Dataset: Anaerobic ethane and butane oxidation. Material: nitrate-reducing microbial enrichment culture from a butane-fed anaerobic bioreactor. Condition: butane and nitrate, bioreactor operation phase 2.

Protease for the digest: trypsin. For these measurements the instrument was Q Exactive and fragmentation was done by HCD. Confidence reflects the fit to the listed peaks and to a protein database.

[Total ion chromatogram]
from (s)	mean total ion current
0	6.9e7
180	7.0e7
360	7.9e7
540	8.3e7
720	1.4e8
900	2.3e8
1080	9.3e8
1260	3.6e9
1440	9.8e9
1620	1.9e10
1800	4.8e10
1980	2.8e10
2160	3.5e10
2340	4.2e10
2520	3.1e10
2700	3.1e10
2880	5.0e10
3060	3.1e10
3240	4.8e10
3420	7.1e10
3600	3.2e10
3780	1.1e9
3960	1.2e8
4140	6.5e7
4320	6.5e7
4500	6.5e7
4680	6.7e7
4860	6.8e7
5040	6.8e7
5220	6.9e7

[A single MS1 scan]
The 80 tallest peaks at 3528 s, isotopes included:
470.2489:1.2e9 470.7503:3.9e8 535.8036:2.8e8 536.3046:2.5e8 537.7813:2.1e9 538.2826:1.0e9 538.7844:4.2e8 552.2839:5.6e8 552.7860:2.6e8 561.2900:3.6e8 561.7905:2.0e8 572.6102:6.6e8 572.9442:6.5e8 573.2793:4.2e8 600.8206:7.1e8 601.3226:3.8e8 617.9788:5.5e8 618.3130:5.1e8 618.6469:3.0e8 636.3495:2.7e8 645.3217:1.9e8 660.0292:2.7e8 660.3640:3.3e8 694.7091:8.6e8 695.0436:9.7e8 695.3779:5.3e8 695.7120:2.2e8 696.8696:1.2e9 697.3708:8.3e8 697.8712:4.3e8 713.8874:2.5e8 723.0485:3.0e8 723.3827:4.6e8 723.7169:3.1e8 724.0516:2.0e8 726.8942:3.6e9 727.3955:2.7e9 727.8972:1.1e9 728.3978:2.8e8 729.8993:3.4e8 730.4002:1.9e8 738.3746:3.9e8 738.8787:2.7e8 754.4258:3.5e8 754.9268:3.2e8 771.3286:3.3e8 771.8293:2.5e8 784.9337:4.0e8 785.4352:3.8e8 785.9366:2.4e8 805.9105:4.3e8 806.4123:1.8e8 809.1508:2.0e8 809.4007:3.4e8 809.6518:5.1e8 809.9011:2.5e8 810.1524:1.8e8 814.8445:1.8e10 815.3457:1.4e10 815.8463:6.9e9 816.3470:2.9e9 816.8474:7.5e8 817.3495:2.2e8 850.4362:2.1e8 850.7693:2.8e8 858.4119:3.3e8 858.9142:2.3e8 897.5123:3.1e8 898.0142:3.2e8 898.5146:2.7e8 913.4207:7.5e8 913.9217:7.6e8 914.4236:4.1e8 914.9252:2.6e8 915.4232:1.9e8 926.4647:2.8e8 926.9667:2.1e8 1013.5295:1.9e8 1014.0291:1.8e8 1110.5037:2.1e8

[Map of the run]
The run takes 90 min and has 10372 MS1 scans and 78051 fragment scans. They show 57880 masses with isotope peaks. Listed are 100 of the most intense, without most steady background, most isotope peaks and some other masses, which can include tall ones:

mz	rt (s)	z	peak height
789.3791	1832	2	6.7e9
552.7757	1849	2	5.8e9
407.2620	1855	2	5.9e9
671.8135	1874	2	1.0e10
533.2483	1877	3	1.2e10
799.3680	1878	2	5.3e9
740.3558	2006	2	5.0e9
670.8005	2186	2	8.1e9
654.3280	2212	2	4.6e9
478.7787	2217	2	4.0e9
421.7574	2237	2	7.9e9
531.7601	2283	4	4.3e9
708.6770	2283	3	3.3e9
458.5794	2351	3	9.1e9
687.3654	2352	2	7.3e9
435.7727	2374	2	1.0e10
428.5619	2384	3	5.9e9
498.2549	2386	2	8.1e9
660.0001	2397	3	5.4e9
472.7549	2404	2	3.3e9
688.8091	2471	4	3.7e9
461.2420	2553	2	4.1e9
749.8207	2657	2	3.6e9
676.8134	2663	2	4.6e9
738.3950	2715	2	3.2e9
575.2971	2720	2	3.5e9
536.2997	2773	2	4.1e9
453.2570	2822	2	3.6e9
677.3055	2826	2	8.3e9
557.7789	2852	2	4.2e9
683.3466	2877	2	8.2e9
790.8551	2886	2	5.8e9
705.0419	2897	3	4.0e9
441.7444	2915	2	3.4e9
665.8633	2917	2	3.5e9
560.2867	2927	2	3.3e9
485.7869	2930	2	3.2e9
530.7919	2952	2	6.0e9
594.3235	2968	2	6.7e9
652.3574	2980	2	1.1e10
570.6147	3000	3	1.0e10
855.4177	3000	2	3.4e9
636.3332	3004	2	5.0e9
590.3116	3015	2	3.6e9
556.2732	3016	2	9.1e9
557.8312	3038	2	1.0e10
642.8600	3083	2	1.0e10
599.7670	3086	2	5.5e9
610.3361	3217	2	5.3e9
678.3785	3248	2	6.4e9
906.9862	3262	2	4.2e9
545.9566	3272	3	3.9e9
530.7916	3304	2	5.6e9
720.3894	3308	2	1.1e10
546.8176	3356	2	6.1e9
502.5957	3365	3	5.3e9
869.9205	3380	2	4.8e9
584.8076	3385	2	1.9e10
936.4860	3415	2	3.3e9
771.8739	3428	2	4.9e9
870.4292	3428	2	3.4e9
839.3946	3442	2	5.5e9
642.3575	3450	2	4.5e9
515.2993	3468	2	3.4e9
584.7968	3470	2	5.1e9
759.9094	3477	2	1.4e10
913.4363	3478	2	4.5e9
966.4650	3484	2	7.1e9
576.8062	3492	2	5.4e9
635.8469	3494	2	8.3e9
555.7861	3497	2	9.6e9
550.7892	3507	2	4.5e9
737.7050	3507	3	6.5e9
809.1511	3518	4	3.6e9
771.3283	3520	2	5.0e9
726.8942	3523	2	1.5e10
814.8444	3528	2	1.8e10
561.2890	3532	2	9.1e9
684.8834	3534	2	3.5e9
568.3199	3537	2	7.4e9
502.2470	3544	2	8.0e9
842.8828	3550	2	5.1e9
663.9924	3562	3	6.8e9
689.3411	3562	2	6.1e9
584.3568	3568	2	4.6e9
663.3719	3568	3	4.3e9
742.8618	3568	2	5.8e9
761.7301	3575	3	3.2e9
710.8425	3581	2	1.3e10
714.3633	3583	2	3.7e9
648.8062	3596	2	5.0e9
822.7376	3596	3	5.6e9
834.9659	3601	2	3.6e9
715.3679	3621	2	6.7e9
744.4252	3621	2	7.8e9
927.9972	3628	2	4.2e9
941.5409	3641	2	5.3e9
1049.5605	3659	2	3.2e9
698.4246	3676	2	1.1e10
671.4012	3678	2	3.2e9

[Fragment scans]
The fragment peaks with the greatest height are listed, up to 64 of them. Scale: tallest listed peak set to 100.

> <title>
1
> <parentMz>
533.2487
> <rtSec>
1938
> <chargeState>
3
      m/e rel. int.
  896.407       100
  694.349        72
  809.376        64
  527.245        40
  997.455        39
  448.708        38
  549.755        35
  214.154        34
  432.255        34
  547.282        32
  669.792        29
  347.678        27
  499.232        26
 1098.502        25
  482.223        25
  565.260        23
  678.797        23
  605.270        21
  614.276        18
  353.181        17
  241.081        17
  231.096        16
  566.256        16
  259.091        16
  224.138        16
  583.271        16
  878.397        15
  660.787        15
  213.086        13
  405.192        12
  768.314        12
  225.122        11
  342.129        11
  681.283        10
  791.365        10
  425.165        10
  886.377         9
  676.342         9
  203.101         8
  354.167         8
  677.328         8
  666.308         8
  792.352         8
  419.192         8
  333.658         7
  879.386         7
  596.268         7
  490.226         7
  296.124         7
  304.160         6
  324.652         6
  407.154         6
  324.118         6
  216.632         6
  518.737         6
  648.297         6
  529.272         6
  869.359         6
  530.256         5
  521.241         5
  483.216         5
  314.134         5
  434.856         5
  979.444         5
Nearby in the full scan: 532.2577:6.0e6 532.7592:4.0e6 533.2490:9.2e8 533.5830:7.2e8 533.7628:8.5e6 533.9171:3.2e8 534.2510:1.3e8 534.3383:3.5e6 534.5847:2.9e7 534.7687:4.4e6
Best match: QIEETTSDFDREK
Match confidence: secure, 99%
Ion assignments: 203.101 [TT internal] | 213.086 [ET-18 internal] | 214.154 [a2] | 216.632 [y3^2] | 224.138 [b2-18] | 225.122 [b2-17] | 231.096 [ET internal] | 241.081 [EE-18 internal] | 259.091 [EE internal] | 347.678 [y5^2] | 353.181 [b3-18] | 354.167 [b3-17] | 405.192 [y6^2] | 432.255 [y3] | 448.708 [y7^2] | 482.223 [b4-18] | 490.226 [y8-18^2] | 499.232 [y8^2] | 527.245 [precursor-18^3] | 529.272 [y4-18] | 530.256 [y4-17] | 547.282 [y4] | 549.755 [y9^2] | 583.271 [b5-18] | 605.270 [y10-18^2] | 614.276 [y10^2] | 669.792 [y11-18^2] | 676.342 [y5-18] | 677.328 [y5-17] | 678.797 [y11^2] | 694.349 [y5] | 791.365 [y6-18] | 792.352 [y6-17] | 809.376 [y6] | 878.397 [y7-18] | 879.386 [y7-17] | 886.377 [b8-18] | 896.407 [y7] | 979.444 [y8-18] | 997.455 [y8] | 1098.502 [y9]

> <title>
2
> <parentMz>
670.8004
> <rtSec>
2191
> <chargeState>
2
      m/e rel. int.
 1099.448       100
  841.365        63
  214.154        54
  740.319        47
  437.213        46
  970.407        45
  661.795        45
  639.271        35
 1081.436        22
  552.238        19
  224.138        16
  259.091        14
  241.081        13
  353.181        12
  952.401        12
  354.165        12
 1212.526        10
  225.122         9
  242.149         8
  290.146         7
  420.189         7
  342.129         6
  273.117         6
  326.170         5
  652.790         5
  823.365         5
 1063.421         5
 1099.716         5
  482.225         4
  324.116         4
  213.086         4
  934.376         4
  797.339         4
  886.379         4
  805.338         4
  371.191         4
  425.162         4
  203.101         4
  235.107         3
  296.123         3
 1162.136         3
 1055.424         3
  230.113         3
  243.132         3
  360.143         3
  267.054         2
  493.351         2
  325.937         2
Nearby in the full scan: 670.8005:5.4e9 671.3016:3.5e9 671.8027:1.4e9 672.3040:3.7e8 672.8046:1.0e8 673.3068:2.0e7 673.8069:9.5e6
Against scan 1, this peptide measures about 257.14 Da lighter. Shifted by that mass: scan 1's y4 to 290.146 (y2 here), y5 to 437.213 (y3 here), y6 to 552.238 (y4 here), y7 to 639.271 (y5 here), y8 to 740.319 (y6 here).
Best match: QIEETTSDFDR
Match confidence: secure, 99%
Ion assignments: 203.101 [TT internal] | 214.154 [a2] | 224.138 [b2-18] | 225.122 [b2-17] | 241.081 [EE-18 internal] | 242.149 [b2] | 243.132 [IE internal] | 259.091 [EE internal] | 273.117 [y2-17] | 290.146 [y2] | 353.181 [b3-18] | 354.165 [b3-17] | 371.191 [b3] | 420.189 [y3-17] | 437.213 [y3] | 482.225 [b4-18] | 552.238 [y4] | 639.271 [y5] | 661.795 [precursor-18^2] | 740.319 [y6] | 841.365 [y7] | 886.379 [b8-18] | 952.401 [y8-18] | 970.407 [y8] | 1081.436 [y9-18] | 1099.448 [y9] | 1212.526 [y10]

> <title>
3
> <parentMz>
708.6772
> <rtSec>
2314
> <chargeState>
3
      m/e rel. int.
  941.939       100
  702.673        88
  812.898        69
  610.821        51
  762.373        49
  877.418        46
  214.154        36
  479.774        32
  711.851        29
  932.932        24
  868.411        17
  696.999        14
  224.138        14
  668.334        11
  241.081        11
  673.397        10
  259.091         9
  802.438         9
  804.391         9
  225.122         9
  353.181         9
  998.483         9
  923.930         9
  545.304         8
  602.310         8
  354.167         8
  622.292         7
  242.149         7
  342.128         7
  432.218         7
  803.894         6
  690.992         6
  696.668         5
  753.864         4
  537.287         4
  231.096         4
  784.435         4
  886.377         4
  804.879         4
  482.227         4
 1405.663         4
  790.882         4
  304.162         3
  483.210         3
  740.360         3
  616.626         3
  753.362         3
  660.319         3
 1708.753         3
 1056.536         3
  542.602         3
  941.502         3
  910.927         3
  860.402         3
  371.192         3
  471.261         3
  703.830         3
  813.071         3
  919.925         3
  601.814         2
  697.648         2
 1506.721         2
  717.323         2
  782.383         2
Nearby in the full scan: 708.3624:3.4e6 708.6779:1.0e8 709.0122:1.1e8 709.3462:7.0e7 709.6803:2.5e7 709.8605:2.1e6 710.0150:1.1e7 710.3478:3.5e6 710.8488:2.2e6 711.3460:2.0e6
Against scan 1, this peptide measures about 526.29 Da heavier. Moved by the same mass, divided by the ion's charge: scan 1's y3^2 to 479.774 (y7^2 here), y5^2 to 610.821 (y9^2 here), y6^2 to 668.334 (y10^2 here), y7^2 to 711.851 (y11^2 here), y8^2 to 762.373 (y12^2 here).
Best match: QIEETTSDFDREKLQER
Match confidence: secure, 99%
Ion assignments: 214.154 [a2] | 224.138 [b2-18] | 225.122 [b2-17] | 231.096 [ET internal] | 241.081 [EE-18 internal] | 242.149 [b2] | 259.091 [EE internal] | 304.162 [y2] | 353.181 [b3-18] | 354.167 [b3-17] | 371.192 [b3] | 432.218 [y3] | 471.261 [y7-17^2] | 479.774 [y7^2] | 482.227 [b4-18] | 483.210 [b4-17] | 537.287 [y8^2] | 545.304 [y4] | 601.814 [y9-18^2] | 602.310 [y9-17^2] | 610.821 [y9^2] | 668.334 [y10^2] | 673.397 [y5] | 702.673 [precursor-18^3] | 711.851 [y11^2] | 753.362 [y12-18^2] | 753.864 [y12-17^2] | 762.373 [y12^2] | 784.435 [y6-18] | 802.438 [y6] | 803.894 [y13-18^2] | 804.391 [y13-17^2] | 812.898 [y13^2] | 868.411 [y14-18^2] | 877.418 [y14^2] | 886.377 [b8-18] | 910.927 [b15^2] | 932.932 [y15-18^2] | 941.939 [y15^2] | 998.483 [y16^2] | 1056.536 [y8-17] | 1405.663 [y11-17] | 1506.721 [y12-17]

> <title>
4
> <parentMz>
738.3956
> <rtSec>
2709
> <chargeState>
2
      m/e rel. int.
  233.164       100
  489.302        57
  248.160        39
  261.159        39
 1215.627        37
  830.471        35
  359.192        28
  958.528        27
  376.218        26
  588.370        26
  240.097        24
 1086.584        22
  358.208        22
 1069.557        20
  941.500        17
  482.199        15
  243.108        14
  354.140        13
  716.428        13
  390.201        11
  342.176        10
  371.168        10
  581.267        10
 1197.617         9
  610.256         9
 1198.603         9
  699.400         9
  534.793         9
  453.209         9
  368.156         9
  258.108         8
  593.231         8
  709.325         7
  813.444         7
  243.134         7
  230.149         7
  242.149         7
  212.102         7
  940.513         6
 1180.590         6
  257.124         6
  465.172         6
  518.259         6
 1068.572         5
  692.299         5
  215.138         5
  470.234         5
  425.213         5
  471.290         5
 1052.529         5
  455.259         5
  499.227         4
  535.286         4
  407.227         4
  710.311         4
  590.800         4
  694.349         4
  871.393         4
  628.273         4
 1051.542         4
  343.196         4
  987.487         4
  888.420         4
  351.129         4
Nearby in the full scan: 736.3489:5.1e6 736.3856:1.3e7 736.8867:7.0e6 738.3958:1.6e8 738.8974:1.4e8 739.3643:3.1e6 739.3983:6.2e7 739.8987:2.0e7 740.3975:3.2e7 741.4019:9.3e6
Best match: FLEQQNQVLQTK
Match confidence: secure, 99%
Ion assignments: 215.138 [LE-28 internal] | 230.149 [y2-18] | 233.164 [a2] | 240.097 [EQ-18 internal] | 242.149 [LQ internal] | 243.108 [QN internal] | 243.134 [LE internal] | 248.160 [y2] | 257.124 [QQ internal] | 258.108 [EQ internal] | 261.159 [b2] | 342.176 [NQV internal] | 343.196 [LQT internal] | 358.208 [y3-18] | 359.192 [y3-17] | 371.168 [QQN internal] | 376.218 [y3] | 390.201 [b3] | 407.227 [y7-17^2] | 455.259 [NQVL internal] | 470.234 [QNQV internal] | 471.290 [y4-18] | 489.302 [y4] | 499.227 [QQNQ internal] | 518.259 [b4] | 534.793 [y9-18^2] | 535.286 [y9-17^2] | 588.370 [y5] | 699.400 [y6-17] | 716.428 [y6] | 813.444 [y7-17] | 830.471 [y7] | 871.393 [b7-17] | 888.420 [b7] | 940.513 [y8-18] | 941.500 [y8-17] | 958.528 [y8] | 987.487 [b8] | 1068.572 [y9-18] | 1069.557 [y9-17] | 1086.584 [y9] | 1197.617 [y10-18] | 1198.603 [y10-17] | 1215.627 [y10]

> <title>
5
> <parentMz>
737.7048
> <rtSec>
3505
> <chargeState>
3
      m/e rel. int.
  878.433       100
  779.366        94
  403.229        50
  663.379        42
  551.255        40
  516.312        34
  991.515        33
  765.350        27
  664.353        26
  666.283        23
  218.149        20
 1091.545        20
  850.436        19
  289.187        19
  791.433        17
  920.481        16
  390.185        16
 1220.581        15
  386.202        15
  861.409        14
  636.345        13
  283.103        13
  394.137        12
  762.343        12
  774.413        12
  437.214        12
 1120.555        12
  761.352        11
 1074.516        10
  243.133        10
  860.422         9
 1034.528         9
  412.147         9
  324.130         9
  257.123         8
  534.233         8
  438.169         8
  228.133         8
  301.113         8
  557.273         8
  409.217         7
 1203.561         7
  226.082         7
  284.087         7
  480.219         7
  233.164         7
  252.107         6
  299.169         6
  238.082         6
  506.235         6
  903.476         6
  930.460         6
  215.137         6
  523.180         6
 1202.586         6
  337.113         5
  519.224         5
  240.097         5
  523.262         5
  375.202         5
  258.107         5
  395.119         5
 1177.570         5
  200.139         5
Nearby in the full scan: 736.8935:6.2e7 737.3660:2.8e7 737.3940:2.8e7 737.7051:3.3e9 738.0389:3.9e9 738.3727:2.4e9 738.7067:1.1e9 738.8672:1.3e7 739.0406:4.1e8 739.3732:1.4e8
Best match: LGEHNIDVLEGNEQFINAAK
Match confidence: secure, 99%
Ion assignments: 200.139 [y2-18] | 215.137 [LE-28 internal] | 218.149 [y2] | 228.133 [NI internal] | 240.097 [EQ-18 internal] | 243.133 [LE internal] | 252.107 [HN internal] | 257.123 [NAA internal] | 258.107 [EQ internal] | 283.103 [EGN-18 internal] | 289.187 [y3] | 299.169 [INA internal] | 301.113 [EGN internal] | 324.130 [GEH internal] | 375.202 [FIN internal] | 386.202 [y4-17] | 390.185 [b7^2] | 403.229 [y4] | 409.217 [a4] | 437.214 [b4] | 438.169 [GEHN internal] | 480.219 [HNID internal] | 516.312 [y5] | 523.262 [a5] | 534.233 [b5-17] | 551.255 [b5] | 663.379 [y6] | 761.352 [b7-18] | 762.343 [b7-17] | 774.413 [y7-17] | 779.366 [b7] | 791.433 [y7] | 850.436 [a8] | 860.422 [b8-18] | 861.409 [b8-17] | 878.433 [b8] | 920.481 [y8] | 991.515 [b9] | 1034.528 [y9] | 1074.516 [y10-17] | 1091.545 [y10] | 1120.555 [b10] | 1177.570 [b11] | 1202.586 [y11-18] | 1203.561 [y11-17] | 1220.581 [y11]

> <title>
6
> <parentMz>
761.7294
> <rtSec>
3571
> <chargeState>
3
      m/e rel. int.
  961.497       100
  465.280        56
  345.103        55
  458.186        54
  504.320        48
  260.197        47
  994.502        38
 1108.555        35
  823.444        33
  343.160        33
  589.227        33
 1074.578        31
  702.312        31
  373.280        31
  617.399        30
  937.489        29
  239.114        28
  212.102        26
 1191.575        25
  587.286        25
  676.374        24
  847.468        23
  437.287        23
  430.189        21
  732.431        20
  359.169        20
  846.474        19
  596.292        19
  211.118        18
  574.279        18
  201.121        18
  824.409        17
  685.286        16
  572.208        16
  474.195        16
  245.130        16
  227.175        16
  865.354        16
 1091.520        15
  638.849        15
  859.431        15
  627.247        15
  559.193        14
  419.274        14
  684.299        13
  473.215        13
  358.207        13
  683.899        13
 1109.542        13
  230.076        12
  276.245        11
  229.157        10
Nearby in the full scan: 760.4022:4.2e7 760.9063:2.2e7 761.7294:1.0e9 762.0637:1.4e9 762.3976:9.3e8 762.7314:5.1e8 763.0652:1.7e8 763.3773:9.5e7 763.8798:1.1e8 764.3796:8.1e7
Best match: IITHPNFNGNTLDNDIMLIK
Match confidence: secure, 99%
Ion assignments: 211.118 [TH-28 internal] | 212.102 [PN internal] | 227.175 [b2] | 230.076 [DN internal] | 239.114 [TH internal] | 245.130 [IM internal] | 260.197 [y2] | 343.160 [LDN internal] | 345.103 [DND internal] | 358.207 [y6-17^2] | 359.169 [PNF internal] | 373.280 [y3] | 437.287 [a4] | 458.186 [LDND internal] | 465.280 [b4] | 473.215 [PNFN internal] | 504.320 [y4] | 596.292 [b11-18^2] | 617.399 [y5] | 676.374 [b6] | 732.431 [y6] | 823.444 [b7] | 846.474 [y7] | 937.489 [b8] | 961.497 [y8] | 994.502 [b9] | 1074.578 [y9] | 1091.520 [b10-17] | 1108.555 [b10] | 1191.575 [b11-18]

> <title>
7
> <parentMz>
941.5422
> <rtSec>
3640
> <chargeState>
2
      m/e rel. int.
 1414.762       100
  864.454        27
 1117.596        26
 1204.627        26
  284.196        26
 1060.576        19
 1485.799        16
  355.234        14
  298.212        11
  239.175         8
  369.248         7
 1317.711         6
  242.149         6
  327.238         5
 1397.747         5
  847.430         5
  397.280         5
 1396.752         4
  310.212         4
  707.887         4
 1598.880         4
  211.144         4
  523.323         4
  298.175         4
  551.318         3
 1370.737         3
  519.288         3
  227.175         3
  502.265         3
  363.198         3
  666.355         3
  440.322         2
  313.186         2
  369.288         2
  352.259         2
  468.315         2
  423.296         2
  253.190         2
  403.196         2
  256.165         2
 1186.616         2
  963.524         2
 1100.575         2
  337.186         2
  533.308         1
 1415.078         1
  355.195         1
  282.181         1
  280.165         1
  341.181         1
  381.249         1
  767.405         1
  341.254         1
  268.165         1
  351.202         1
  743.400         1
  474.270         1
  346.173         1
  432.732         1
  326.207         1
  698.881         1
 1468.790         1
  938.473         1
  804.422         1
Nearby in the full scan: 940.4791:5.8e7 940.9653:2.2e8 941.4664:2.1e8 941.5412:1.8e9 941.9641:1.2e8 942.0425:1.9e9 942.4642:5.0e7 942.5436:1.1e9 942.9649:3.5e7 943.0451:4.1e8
Best match: VAILAPLSGPVPTFGVSTR
Match confidence: secure, 99%
Ion assignments: 211.144 [PL internal] | 227.175 [IL internal] | 280.165 [PLS-18 internal] | 282.181 [LAP internal] | 284.196 [b3] | 298.175 [PLS internal] | 298.212 [AIL internal] | 341.181 [SGPV internal] | 346.173 [y3-17] | 351.202 [GPVP internal] | 355.195 [PLSG internal] | 363.198 [y3] | 369.248 [AILA internal] | 397.280 [b4] | 403.196 [PTFG internal] | 440.322 [a5] | 468.315 [b5] | 502.265 [y5-17] | 519.288 [y5] | 551.318 [PLSGPV internal] | 666.355 [y6] | 698.881 [y14-18^2] | 707.887 [y14^2] | 743.400 [y15^2] | 767.405 [y7] | 847.430 [y8-17] | 864.454 [y8] | 963.524 [y9] | 1060.576 [y10] | 1100.575 [y11-17] | 1117.596 [y11] | 1186.616 [y12-18] | 1204.627 [y12] | 1317.711 [y13] | 1396.752 [y14-18] | 1397.747 [y14-17] | 1414.762 [y14] | 1485.799 [y15] | 1598.880 [y16]

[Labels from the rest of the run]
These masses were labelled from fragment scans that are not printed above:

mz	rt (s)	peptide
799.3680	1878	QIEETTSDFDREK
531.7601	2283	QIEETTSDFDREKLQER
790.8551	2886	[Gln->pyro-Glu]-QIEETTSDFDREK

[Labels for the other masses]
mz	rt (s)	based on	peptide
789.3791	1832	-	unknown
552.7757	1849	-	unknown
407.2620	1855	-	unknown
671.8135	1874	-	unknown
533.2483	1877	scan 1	QIEETTSDFDREK
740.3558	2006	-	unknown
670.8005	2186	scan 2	QIEETTSDFDR
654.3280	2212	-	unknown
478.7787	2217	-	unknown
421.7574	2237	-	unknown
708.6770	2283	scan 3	QIEETTSDFDREKLQER
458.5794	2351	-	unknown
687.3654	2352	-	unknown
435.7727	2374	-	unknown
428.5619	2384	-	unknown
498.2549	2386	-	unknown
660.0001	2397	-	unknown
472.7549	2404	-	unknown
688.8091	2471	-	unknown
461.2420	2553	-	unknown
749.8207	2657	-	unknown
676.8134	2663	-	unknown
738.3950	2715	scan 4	FLEQQNQVLQTK
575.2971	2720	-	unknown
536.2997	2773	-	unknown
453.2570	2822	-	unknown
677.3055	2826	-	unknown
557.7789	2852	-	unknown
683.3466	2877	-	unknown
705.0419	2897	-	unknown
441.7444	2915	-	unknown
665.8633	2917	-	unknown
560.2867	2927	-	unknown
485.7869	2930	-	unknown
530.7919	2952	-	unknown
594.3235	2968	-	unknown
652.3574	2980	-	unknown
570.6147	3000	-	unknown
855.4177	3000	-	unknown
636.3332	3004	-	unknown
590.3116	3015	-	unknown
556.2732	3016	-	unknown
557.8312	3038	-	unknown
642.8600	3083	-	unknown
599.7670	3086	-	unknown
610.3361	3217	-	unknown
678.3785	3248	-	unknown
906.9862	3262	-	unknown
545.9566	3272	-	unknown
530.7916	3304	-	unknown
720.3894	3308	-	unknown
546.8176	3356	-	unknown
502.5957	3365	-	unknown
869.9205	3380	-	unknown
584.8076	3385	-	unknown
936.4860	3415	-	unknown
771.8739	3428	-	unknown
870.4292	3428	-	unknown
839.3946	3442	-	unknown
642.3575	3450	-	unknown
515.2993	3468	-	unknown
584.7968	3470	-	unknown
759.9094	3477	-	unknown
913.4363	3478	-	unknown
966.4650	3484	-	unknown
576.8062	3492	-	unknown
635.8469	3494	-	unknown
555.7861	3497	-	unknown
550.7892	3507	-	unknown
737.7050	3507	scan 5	LGEHNIDVLEGNEQFINAAK
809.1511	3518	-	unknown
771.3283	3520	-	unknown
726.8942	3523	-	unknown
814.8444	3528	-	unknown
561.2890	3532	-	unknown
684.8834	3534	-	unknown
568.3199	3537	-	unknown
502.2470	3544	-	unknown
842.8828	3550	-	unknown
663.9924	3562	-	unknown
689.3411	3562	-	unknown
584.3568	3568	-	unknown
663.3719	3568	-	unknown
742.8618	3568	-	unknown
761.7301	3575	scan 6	IITHPNFNGNTLDNDIMLIK
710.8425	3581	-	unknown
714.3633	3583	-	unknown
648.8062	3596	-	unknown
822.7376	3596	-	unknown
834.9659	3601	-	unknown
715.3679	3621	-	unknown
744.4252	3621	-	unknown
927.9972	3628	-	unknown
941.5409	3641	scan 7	VAILAPLSGPVPTFGVSTR
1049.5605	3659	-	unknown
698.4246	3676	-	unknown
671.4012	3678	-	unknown